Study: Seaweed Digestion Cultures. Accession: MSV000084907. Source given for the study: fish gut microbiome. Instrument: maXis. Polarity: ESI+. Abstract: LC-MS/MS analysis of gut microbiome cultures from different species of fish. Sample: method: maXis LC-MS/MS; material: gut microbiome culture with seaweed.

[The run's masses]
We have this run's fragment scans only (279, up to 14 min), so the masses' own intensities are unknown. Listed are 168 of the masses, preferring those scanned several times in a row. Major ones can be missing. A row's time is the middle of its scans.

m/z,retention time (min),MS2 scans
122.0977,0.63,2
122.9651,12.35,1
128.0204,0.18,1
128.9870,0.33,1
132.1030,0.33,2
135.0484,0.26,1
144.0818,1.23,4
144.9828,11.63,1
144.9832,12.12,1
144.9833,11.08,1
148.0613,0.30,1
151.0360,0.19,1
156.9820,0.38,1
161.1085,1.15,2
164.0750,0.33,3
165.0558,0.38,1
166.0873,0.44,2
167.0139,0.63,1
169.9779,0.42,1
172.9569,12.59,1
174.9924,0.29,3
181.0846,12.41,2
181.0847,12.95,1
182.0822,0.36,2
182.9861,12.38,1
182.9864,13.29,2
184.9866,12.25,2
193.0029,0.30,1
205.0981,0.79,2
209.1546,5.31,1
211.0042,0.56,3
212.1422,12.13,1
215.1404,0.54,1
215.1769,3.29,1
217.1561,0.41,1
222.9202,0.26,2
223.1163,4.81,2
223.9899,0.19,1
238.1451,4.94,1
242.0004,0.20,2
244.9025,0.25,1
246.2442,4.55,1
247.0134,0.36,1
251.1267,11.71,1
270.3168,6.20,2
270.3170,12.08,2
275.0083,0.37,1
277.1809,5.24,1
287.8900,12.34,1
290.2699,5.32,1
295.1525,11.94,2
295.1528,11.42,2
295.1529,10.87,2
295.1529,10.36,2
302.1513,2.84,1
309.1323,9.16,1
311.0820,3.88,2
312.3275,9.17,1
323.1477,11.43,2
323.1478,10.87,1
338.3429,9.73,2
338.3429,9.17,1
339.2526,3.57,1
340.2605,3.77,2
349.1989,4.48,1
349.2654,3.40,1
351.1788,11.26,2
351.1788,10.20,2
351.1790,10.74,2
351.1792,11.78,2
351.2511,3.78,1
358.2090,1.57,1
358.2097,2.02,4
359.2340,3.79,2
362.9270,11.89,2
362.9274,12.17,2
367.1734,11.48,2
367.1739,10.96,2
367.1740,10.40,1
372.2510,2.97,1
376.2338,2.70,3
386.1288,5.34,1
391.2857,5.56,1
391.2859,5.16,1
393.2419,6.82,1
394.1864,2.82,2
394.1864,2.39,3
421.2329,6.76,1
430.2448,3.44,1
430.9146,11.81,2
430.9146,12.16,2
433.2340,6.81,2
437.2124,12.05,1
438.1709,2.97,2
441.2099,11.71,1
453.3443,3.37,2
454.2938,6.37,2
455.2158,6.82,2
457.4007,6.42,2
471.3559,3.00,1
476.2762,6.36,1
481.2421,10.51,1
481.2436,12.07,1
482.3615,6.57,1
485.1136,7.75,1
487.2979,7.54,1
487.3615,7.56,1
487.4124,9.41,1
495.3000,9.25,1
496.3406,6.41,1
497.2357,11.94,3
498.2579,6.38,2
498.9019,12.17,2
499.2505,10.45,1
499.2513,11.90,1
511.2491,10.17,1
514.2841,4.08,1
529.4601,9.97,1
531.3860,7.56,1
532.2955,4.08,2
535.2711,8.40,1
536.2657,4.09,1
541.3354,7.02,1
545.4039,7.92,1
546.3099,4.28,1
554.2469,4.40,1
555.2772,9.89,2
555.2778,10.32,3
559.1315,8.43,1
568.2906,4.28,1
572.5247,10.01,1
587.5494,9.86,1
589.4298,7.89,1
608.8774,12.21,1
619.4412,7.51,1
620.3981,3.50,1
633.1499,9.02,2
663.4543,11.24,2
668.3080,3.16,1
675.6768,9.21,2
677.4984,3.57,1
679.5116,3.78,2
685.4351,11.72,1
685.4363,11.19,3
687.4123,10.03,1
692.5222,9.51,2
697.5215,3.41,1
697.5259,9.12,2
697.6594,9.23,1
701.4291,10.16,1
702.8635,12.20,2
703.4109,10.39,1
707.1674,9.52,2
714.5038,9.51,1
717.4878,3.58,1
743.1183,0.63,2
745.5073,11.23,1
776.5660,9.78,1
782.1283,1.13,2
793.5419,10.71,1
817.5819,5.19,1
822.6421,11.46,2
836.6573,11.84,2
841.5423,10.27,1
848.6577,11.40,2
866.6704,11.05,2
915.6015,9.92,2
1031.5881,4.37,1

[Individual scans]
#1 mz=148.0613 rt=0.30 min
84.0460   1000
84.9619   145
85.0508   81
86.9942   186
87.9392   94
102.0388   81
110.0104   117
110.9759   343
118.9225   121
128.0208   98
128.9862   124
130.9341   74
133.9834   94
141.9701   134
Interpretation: Tentatively glutamic acid, NC(CCC(=O)O)C(=O)O (C5H9NO4, [M+H]+).

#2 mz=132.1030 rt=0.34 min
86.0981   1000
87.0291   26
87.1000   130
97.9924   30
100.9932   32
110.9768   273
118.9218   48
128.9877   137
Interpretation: Likely formula C6H13NO2 ([M+H]+, ion C6H14NO2+). Estimated probability 0.91. Class: Carboxylic acids and derivatives. A better scan would help confirm this.
Fragment ions: 86.0981: C5H12N+ (CH2O2 lost)
Structure candidates for C6H13NO2 [M+H]+, most likely first: Leucine, CC(C)CC(N)C(=O)O, p=0.25; Isoleucine, CCC(C)C(N)C(=O)O, p=0.03; other, p=0.72

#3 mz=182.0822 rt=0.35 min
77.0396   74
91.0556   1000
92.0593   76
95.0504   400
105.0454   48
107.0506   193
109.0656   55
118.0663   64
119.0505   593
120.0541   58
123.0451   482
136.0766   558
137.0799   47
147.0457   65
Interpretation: [M+H]+, C9H11NO3, NC(Cc1ccc(O)cc1)C(=O)O, Tyrosine [level 2]. Belongs to Organic acids and derivatives > Carboxylic acids and derivatives.
Fragment ions: 77.0396: C6H5+ phenyl; 91.0556: C7H7+ benzyl/tropylium; 95.0504: C6H7O+ (C3H5NO2 lost); 107.0506: C7H7O+ hydroxybenzyl; 109.0656: C7H9O+ (C2H3NO2 lost); 118.0663: C8H8N+ (CH2O2 + H2O lost); 119.0505: C8H7O+ (CH5NO2 lost); 123.0451: C7H7O2+ (C2H5NO lost); 136.0766: C8H10NO+ tyrosine immonium; 147.0457: C9H7O2+ (H2O + NH3 lost)

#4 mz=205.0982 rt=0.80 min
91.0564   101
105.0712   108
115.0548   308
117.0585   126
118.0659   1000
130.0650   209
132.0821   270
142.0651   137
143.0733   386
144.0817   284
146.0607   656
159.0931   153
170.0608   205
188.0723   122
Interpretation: [M+H]+, C11H12N2O2, C(c1c[nH]c2ccccc12)C(N)C(=O)O, Tryptophan [level 2]. Class: Indoles and derivatives.
Fragment ions: 115.0548: C9H7+ (C2H6N2O2 lost); 117.0585: C8H7N+•; 118.0659: C8H8N+ (C3H5NO2 lost); 130.0650: C9H8N+ indolylmethyl (quinolinium); 132.0821: C9H10N+ (C2H3NO2 lost); 142.0651: C10H8N+ (CH5NO2 lost); 143.0733: C10H9N+•; 144.0817: C10H10N+ (CH3NO2 lost); 146.0607: C9H8NO+ (C2H5NO lost); 159.0931: C10H11N2+ tryptophan immonium; 170.0608: C11H8NO+ (H2O + NH3 lost); 188.0723: C11H10NO2+ (NH3 lost)

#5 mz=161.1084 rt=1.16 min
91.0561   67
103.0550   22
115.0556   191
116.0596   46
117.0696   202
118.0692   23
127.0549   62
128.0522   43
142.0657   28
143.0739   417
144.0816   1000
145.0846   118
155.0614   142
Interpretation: Likely Tryptamine, NCCc1c[nH]c2ccccc12 (C10H12N2, [M+H]+). Estimated probability 0.83. Class: Indoles and derivatives.
Fragment ions: 115.0556: C9H7+ (CH6N2 lost); 117.0696: C9H9+ (CH4N2 lost); 143.0739: C10H9N+•; 144.0816: C10H10N+ (NH3 lost)
Structure candidates for C10H12N2 [M+H]+, most likely first: Tryptamine, NCCc1c[nH]c2ccccc12, p=0.83; other, p=0.17

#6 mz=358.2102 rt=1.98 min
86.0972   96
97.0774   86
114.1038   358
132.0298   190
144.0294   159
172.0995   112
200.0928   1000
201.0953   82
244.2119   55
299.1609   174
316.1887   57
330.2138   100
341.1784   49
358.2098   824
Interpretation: Level 3: C15H27N5O5 | [M+H]+ | 3-[[(2S)-1-(4-carbamimidamidobutylamino)-4-methyl-1-oxopentan-2-yl]carbamoyl]oxirane-2-carboxylic acid or isomer | CC(C)CC(N=C(O)C1OC1C(=O)O)C(O)=NCCCCNC(=N)N. Belongs to Organoheterocyclic compounds > Epoxides.
Fragment ions: 86.0972: C5H12N+; 97.0774: C5H9N2+; 114.1038: C5H12N3+; 132.0298: C4H6NO4+; 144.0294: C5H6NO4+; 200.0928: C9H14NO4+; 316.1887: C14H26N3O5+ (CH2N2 lost); 330.2138: C14H28N5O4+ (CO lost); 358.2098: precursor

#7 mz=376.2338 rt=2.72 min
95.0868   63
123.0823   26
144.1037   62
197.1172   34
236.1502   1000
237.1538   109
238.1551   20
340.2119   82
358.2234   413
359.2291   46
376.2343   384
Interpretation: A weak lead: LDGTS 8:1;O, C18H33NO7, [M+H]+. Estimated probability 0.66.
Fragment ions: 95.0868: C7H11+; 144.1037: C7H14NO2+; 236.1502: C10H22NO5+; 340.2119: C18H30NO5+ (2 H2O lost); 358.2234: C18H32NO6+ (H2O lost); 376.2343: precursor

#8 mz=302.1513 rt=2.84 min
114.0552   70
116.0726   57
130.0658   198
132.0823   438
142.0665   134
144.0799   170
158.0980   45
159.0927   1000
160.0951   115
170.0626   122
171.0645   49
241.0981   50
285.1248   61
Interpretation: Likely trp-pro, NC(Cc1c[nH]c2ccccc12)C(=O)N1CCCC1C(=O)O or a close isomer (C16H19N3O3, [M+H]+). Estimated probability 0.84. Class: Carboxylic acids and derivatives.
Fragment ions: 114.0552: C5H8NO2+; 116.0726: C5H10NO2+; 130.0658: C9H8N+; 132.0823: C9H10N+; 142.0665: C10H8N+; 158.0980: C11H12N+; 159.0927: C10H11N2+; 241.0981: C14H13N2O2+ (C2H7NO lost); 285.1248: C16H17N2O3+ (NH3 lost)

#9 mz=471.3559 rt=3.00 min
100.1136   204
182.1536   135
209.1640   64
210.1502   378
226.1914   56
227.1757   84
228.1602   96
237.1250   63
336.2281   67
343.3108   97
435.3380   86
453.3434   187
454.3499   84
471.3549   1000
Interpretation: [M+H]+ of C24H46N4O5; a weak lead is NCCCCCCNC(=O)CCCCC(=O)NCCCCCCNC(=O)CCCCC(=O)O or something close to it. Estimated probability 0.51.
Fragment ions: 100.1136: C6H14N+; 210.1502: C12H20NO2+; 226.1914: C12H24N3O+; 227.1757: C12H23N2O2+; 228.1602: C12H22NO3+; 237.1250: C12H17N2O3+; 435.3380: C24H43N4O3+ (2 H2O lost); 471.3549: precursor
Structure candidates for C24H46N4O5 [M+H]+, most likely first: NCCCCCCNC(=O)CCCCC(=O)NCCCCCCNC(=O)CCCCC(=O)O, p=0.40; other, p=0.60

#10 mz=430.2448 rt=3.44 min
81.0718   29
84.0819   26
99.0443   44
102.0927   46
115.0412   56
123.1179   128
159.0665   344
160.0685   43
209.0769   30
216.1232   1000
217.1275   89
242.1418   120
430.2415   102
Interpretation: Likely COC(=O)CCC(=O)OCCN1C(C)(C)CC(OC(=O)CCC(=O)OC)CC1(C)C (C21H35NO8, [M+H]+). Estimated probability 0.78. Class: Carboxylic acids and derivatives.
Fragment ions: 99.0443: C5H7O2+; 102.0927: C5H12NO+; 123.1179: C9H15+; 159.0665: C7H11O4+; 216.1232: C10H18NO4+; 242.1418: C12H20NO4+
Structure candidates for C21H35NO8 [M+H]+, most likely first: COC(=O)CCC(=O)OCCN1C(C)(C)CC(OC(=O)CCC(=O)OC)CC1(C)C, p=0.78; other, p=0.22

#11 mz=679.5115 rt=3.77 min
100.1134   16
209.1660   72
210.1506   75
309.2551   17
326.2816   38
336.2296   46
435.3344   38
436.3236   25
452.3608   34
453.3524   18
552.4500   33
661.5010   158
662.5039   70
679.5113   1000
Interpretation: Tentatively O=C1CCCCC(=O)NCCCCCCNC(=O)CCCCC(=O)NCCCCCCNC(=O)CCCCC(=O)NCCCCCCN1 (C36H66N6O6, [M+H]+). Estimated probability 0.60.
Fragment ions: 100.1134: C6H14N+; 209.1660: C12H21N2O+; 210.1506: C12H20NO2+; 309.2551: C18H33N2O2+; 326.2816: C18H36N3O2+; 336.2296: C18H30N3O3+; 436.3236: C26H44O5+•; 452.3608: C24H46N5O3+; 552.4500: C30H58N5O4+; 661.5010: C36H65N6O5+ (H2O lost); 679.5113: precursor
Structure candidates for C36H66N6O6 [M+H]+, most likely first: O=C1CCCCC(=O)NCCCCCCNC(=O)CCCCC(=O)NCCCCCCNC(=O)CCCCC(=O)NCCCCCCN1, p=0.60; other, p=0.40

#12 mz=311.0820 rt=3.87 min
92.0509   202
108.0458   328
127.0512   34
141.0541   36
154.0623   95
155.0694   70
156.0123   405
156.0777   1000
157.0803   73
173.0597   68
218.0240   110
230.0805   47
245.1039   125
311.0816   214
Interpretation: Likely Sulfadimethoxine, COc1cc(NS(=O)(=O)c2ccc(N)cc2)nc(OC)n1 (C12H14N4O4S, [M+H]+). Estimated probability 0.79. Class: Benzene and substituted derivatives.
Fragment ions: 92.0509: C6H6N+; 108.0458: C6H6NO+; 154.0623: C6H8N3O2+; 156.0123: C6H6NO2S+; 156.0777: C6H10N3O2+; 218.0240: C6H8N3O4S+ (C6H7N lost); 245.1039: C12H13N4O2+ (H2O2S lost); 311.0816: precursor
Structure candidates for C12H14N4O4S [M+H]+, most likely first: Sulfadimethoxine, COc1cc(NS(=O)(=O)c2ccc(N)cc2)nc(OC)n1, p=0.79; sulphamoprine, COc1cc(OC)nc(NS(=O)(=O)c2ccc(N)cc2)n1, p=0.09; Sulfadoxine, COc1ncnc(NS(=O)(=O)c2ccc(N)cc2)c1OC, p=0.05; other, p=0.07

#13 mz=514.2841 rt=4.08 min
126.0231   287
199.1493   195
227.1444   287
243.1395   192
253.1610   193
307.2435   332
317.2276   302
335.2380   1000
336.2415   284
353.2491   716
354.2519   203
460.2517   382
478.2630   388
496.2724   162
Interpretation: Tentatively 7-oxo-taurodeoxycholate, CC(CCC(=O)NCCS(=O)(=O)O)C1CCC2C3C(=O)CC4CC(O)CCC4(C)C3CC(O)C12C (C26H43NO7S, [M+H]+). Estimated probability 0.70. Class: Steroids and steroid derivatives.
Fragment ions: 126.0231: C2H8NO3S+; 199.1493: C15H19+; 227.1444: C16H19O+; 243.1395: C16H19O2+; 253.1610: C18H21O+; 307.2435: C23H31+; 317.2276: C24H29+; 335.2380: C24H31O+; 353.2491: C24H33O2+; 478.2630: C26H40NO5S+ (2 H2O lost)
Structure candidates for C26H43NO7S [M+H]+, most likely first: 7-oxo-taurodeoxycholate, CC(CCC(=O)NCCS(=O)(=O)O)C1CCC2C3C(=O)CC4CC(O)CCC4(C)C3CC(O)C12C, p=0.70; other, p=0.30

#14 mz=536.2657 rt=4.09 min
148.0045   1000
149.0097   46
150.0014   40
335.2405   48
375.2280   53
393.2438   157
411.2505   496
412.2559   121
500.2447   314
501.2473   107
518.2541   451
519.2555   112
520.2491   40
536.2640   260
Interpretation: Comes out with scan 13, and together they fit one molecule, C26H43NO7S, as [M+H]+ there and [M+Na]+ here. Without that clue: [M+Na]+ of C26H43NO7S; a weak lead is CC(CCC(=O)NCCS(=O)(=O)O)C1CCC2C3C(O)CC4CC(O)CCC4(C)C3CC(=O)C12C or something close to it. Estimated probability 0.62. Class: Steroids and steroid derivatives.
Fragment ions: 411.2505: C24H36NaO4+; 536.2640: precursor

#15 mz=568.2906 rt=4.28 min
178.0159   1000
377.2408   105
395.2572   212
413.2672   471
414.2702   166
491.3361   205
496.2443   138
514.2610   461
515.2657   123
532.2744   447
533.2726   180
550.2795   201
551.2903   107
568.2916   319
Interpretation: Tentatively CC(CCC(=O)NC(CO)CS(=O)(=O)O)C1CCC2C3C(O)CC4CC(O)CCC4(C)C3CC(O)C12C (C27H47NO8S, [M+Na]+). Estimated probability 0.67. Class: Steroids and steroid derivatives.
Fragment ions: 413.2672: C24H38NaO4+; 551.2903: C27H46NNaO7S+•; 568.2916: precursor
Structure candidates for C27H47NO8S [M+Na]+, most likely first: CC(CCC(=O)NC(CO)CS(=O)(=O)O)C1CCC2C3C(O)CC4CC(O)CCC4(C)C3CC(O)C12C, p=0.67; other, p=0.33

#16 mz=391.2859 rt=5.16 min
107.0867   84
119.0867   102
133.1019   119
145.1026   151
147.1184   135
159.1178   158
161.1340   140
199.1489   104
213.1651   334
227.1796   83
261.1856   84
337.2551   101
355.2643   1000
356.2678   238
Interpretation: C24H40O5, seen as [M+H-H2O]+. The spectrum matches cholic acid, CC(CCC(=O)O)C1CCC2C3C(O)CC4CC(O)CCC4(C)C3CC(O)C12C (MSI level 2). Ambiguous: 1beta,3alpha,7alpha-Trihydroxy-5beta-cholan-24-oic Acid (CC(CCC(=O)O)C1CCC2C3C(O)CC4CC(O)CC(O)C4(C)C3CCC12C) fits too. (Lipids and lipid-like molecules > Steroids and steroid derivatives).
Fragment ions: 107.0867: C8H11+; 119.0867: C9H11+; 133.1019: C10H13+; 145.1026: C11H13+; 147.1184: C11H15+; 159.1178: C12H15+; 161.1340: C12H17+; 199.1489: C15H19+; 213.1651: C16H21+; 227.1796: C17H23+; 261.1856: C17H25O2+; 337.2551: C24H33O+ (3 H2O lost); 355.2643: C24H35O2+ (2 H2O lost)

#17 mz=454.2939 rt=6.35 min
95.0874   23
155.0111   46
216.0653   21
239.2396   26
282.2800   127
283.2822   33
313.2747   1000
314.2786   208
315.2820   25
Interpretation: Level 3: LPE 16:0 | C21H44NO7P | [M+H]+.
Fragment ions: 155.0111: C3H8O5P+; 282.2800: C18H36NO+; 313.2747: C19H37O3+

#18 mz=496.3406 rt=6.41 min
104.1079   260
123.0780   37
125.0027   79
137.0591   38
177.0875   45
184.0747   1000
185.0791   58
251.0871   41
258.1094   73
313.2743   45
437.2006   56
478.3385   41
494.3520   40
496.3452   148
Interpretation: Fragments are those of a lysophosphatidylcholine. Mass fits LPC 16:0, C24H50NO7P, as [M+H]+.
Fragment ions: 104.1079: C5H14NO+; 184.0747: C5H15NO4P+; 313.2743: C19H37O3+; 496.3452: precursor

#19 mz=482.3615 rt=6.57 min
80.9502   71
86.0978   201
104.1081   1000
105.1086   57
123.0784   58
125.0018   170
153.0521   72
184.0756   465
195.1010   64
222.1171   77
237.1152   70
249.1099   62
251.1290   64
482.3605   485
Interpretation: Probably LPC O-16:0, C24H52NO6P, as [M+H]+. Estimated probability 0.88.
Fragment ions: 86.0978: C5H12N+; 104.1081: C5H14NO+; 125.0018: C2H6O4P+; 184.0756: C5H15NO4P+; 482.3605: precursor

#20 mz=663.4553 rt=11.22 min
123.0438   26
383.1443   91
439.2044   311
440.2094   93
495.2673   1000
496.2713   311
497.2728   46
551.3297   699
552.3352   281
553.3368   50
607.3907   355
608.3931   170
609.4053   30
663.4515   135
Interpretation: C42H63O4P, seen as [M+H]+. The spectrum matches Tris(2,4-di-tert-butylphenyl)phosphate, CC(C)(C)c1ccc(OP(=O)(Oc2ccc(C(C)(C)C)cc2C(C)(C)C)Oc2ccc(C(C)(C)C)cc2C(C)(C)C)c(C(C)(C)C)c1 (MSI level 2). Compound class: Organic acids and derivatives > Organic phosphoric acids and derivatives.
Fragment ions: 383.1443: C22H24O4P+; 439.2044: C26H32O4P+; 495.2673: C30H40O4P+; 551.3297: C34H48O4P+; 663.4515: precursor

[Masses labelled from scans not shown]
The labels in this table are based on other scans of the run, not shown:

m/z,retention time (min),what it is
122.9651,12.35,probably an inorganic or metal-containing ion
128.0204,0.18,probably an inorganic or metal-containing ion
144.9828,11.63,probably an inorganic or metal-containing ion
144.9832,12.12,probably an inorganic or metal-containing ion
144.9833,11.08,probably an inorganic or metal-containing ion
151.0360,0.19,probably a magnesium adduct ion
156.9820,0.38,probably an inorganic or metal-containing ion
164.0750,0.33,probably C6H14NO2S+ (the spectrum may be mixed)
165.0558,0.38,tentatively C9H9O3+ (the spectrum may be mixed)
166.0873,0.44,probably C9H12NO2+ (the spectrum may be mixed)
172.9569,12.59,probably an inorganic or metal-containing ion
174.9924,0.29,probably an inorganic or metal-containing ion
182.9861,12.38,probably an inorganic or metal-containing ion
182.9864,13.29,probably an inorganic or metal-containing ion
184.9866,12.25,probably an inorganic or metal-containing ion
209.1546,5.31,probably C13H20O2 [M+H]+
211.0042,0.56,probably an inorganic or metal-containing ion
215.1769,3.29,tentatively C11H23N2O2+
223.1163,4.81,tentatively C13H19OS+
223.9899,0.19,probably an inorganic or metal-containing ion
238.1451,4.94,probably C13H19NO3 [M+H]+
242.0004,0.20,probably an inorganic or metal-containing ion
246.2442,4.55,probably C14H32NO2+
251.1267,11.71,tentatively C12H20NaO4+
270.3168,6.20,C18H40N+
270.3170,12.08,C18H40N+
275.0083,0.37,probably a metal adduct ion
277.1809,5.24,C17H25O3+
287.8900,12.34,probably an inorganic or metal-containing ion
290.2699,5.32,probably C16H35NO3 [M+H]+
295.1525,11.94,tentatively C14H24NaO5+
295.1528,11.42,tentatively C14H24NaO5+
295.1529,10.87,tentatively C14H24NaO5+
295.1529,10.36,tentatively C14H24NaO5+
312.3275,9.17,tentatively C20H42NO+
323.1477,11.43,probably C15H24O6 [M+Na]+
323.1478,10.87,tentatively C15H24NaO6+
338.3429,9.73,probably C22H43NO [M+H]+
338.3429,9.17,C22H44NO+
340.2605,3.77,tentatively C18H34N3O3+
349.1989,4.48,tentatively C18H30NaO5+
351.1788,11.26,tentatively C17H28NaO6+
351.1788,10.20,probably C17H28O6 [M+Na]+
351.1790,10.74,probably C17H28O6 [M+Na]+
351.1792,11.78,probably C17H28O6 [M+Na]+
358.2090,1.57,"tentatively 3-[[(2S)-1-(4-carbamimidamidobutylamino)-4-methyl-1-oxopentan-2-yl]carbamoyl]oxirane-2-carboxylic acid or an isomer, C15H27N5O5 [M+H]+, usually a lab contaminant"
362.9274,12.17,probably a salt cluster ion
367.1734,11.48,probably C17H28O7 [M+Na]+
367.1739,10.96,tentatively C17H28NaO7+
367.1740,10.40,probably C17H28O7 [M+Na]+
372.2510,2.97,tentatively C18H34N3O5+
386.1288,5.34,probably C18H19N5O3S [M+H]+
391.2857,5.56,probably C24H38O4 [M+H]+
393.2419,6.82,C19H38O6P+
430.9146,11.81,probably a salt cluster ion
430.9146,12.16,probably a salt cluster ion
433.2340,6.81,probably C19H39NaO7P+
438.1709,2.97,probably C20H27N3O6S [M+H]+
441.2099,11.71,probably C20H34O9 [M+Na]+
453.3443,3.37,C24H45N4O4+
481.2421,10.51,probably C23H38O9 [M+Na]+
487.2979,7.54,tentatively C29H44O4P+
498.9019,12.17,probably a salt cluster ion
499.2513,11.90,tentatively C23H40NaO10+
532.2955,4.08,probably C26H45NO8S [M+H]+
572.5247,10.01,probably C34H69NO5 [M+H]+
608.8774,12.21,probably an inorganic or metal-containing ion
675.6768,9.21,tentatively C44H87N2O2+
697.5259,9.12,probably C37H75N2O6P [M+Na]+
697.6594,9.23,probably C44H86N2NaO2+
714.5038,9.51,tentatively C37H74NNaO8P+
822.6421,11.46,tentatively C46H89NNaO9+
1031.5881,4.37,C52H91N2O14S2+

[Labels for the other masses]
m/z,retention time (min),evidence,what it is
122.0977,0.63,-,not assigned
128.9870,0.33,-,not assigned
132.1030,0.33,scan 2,probably C6H13NO2 [M+H]+
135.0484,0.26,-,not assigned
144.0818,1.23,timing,probably [M+H-NH3]+ of the molecule that gives 161.1085 (likely Tryptamine)
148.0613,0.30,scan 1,"tentatively glutamic acid, C5H9NO4 [M+H]+"
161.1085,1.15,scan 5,"likely Tryptamine, C10H12N2 [M+H]+"
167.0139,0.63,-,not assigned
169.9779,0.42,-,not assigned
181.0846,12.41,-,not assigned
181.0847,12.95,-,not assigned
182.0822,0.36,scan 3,"putatively Tyrosine, C9H11NO3 [M+H]+"
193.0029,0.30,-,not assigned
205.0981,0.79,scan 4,"putatively Tryptophan, C11H12N2O2 [M+H]+"
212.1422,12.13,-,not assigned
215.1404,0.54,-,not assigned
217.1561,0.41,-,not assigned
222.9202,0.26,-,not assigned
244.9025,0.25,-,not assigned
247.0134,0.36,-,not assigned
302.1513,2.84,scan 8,"likely trp-pro or an isomer, C16H19N3O3 [M+H]+"
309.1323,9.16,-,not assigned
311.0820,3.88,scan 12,"likely Sulfadimethoxine, C12H14N4O4S [M+H]+, often an added standard"
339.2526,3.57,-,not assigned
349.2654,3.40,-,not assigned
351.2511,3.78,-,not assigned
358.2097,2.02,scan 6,"tentatively 3-[[(2S)-1-(4-carbamimidamidobutylamino)-4-methyl-1-oxopentan-2-yl]carbamoyl]oxirane-2-carboxylic acid or an isomer, C15H27N5O5 [M+H]+, usually a lab contaminant"
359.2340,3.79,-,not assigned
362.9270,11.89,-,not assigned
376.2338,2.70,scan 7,"tentatively LDGTS 8:1;O, C18H33NO7 [M+H]+"
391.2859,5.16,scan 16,"putatively cholic acid or an isomer, C24H40O5 [M+H-H2O]+"
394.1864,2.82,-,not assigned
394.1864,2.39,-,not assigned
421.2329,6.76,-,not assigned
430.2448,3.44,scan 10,"likely COC(=O)CCC(=O)OCCN1C(C)(C)CC(OC(=O)CCC(=O)OC)CC1(C)C, C21H35NO8 [M+H]+, usually a lab contaminant"
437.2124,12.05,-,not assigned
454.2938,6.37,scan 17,"LPE 16:0, C21H44NO7P [M+H]+"
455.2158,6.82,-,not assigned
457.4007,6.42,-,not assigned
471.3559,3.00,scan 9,"tentatively NCCCCCCNC(=O)CCCCC(=O)NCCCCCCNC(=O)CCCCC(=O)O or an isomer, C24H46N4O5 [M+H]+, usually a lab contaminant"
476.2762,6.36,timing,probably [M+Na]+ of the molecule that gives 454.2938 (LPE 16:0)
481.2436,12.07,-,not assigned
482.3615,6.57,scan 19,"likely LPC O-16:0, C24H52NO6P [M+H]+"
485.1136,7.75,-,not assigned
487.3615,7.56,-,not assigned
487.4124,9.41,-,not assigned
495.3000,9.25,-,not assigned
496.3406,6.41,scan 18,"LPC 16:0, C24H50NO7P [M+H]+"
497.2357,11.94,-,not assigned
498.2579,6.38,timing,probably [M+2Na-H]+ of the molecule that gives 454.2938 (LPE 16:0)
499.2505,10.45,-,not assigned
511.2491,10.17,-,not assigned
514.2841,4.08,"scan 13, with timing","tentatively 7-oxo-taurodeoxycholate, C26H43NO7S [M+H]+, though it may just be [M+H-H2O]+ of the molecule that gives 532.2955 (C26H45NO8S)"
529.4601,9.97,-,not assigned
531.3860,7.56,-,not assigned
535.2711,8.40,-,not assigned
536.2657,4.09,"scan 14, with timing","tentatively CC(CCC(=O)NCCS(=O)(=O)O)C1CCC2C3C(O)CC4CC(O)CCC4(C)C3CC(=O)C12C or an isomer, C26H43NO7S [M+Na]+, though it may just be [M+Na]+ of the molecule that gives 514.2841 (tentatively 7-oxo-taurodeoxycholate)"
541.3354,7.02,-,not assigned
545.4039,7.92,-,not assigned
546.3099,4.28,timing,probably [M+H]+ of the molecule that gives 568.2906 (C27H47NO8S)
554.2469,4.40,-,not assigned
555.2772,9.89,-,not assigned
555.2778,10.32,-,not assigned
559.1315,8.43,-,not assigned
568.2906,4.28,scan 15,"tentatively CC(CCC(=O)NC(CO)CS(=O)(=O)O)C1CCC2C3C(O)CC4CC(O)CCC4(C)C3CC(O)C12C, C27H47NO8S [M+Na]+"
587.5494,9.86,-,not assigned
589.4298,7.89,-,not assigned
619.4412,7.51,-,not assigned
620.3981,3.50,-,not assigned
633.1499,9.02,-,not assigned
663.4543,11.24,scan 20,"putatively Tris(2,4-di-tert-butylphenyl)phosphate, C42H63O4P [M+H]+, usually a lab contaminant"
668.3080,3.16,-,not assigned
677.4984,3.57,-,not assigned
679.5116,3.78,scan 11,"tentatively O=C1CCCCC(=O)NCCCCCCNC(=O)CCCCC(=O)NCCCCCCNC(=O)CCCCC(=O)NCCCCCCN1, C36H66N6O6 [M+H]+, usually a lab contaminant"
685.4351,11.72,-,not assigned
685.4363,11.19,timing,"probably [M+Na]+ of the molecule that gives 663.4543 (putatively Tris(2,4-di-tert-butylphenyl)phosphate), usually a lab contaminant"
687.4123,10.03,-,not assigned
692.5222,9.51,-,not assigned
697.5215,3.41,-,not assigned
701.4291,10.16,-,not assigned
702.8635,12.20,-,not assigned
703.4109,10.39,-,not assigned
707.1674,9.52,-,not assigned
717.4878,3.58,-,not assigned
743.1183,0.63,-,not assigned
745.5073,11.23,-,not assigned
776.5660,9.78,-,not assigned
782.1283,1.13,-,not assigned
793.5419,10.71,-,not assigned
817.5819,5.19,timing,probably [2M+H]+ of the molecule that gives 391.2859 (putatively cholic acid or an isomer)
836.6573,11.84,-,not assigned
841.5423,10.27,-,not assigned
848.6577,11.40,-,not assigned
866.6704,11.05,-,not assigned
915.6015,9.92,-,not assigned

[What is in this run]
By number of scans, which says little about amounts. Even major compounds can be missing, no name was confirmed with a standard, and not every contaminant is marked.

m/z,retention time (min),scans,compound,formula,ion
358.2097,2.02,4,"tentatively 3-[[(2S)-1-(4-carbamimidamidobutylamino)-4-methyl-1-oxopentan-2-yl]carbamoyl]oxirane-2-carboxylic acid or an isomer, usually a lab contaminant",C15H27N5O5,[M+H]+
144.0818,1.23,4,likely Tryptamine,C10H12N2,probably [M+H-NH3]+
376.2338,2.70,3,tentatively LDGTS 8:1;O,C18H33NO7,[M+H]+
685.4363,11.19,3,"putatively Tris(2,4-di-tert-butylphenyl)phosphate, usually a lab contaminant",C42H63O4P,probably [M+Na]+
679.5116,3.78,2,"tentatively O=C1CCCCC(=O)NCCCCCCNC(=O)CCCCC(=O)NCCCCCCNC(=O)CCCCC(=O)NCCCCCCN1, usually a lab contaminant",C36H66N6O6,[M+H]+
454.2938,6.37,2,LPE 16:0,C21H44NO7P,[M+H]+
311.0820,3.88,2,"likely Sulfadimethoxine, often an added standard",C12H14N4O4S,[M+H]+
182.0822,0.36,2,putatively Tyrosine,C9H11NO3,[M+H]+
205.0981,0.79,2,putatively Tryptophan,C11H12N2O2,[M+H]+
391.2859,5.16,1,putatively cholic acid or an isomer,C24H40O5,[M+H-H2O]+
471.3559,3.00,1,"tentatively NCCCCCCNC(=O)CCCCC(=O)NCCCCCCNC(=O)CCCCC(=O)O or an isomer, usually a lab contaminant",C24H46N4O5,[M+H]+
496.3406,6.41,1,LPC 16:0,C24H50NO7P,[M+H]+
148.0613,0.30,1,tentatively glutamic acid,C5H9NO4,[M+H]+
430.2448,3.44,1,"likely COC(=O)CCC(=O)OCCN1C(C)(C)CC(OC(=O)CCC(=O)OC)CC1(C)C, usually a lab contaminant",C21H35NO8,[M+H]+
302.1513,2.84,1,likely trp-pro or an isomer,C16H19N3O3,[M+H]+
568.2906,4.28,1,tentatively CC(CCC(=O)NC(CO)CS(=O)(=O)O)C1CCC2C3C(O)CC4CC(O)CCC4(C)C3CC(O)C12C,C27H47NO8S,[M+Na]+
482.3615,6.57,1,likely LPC O-16:0,C24H52NO6P,[M+H]+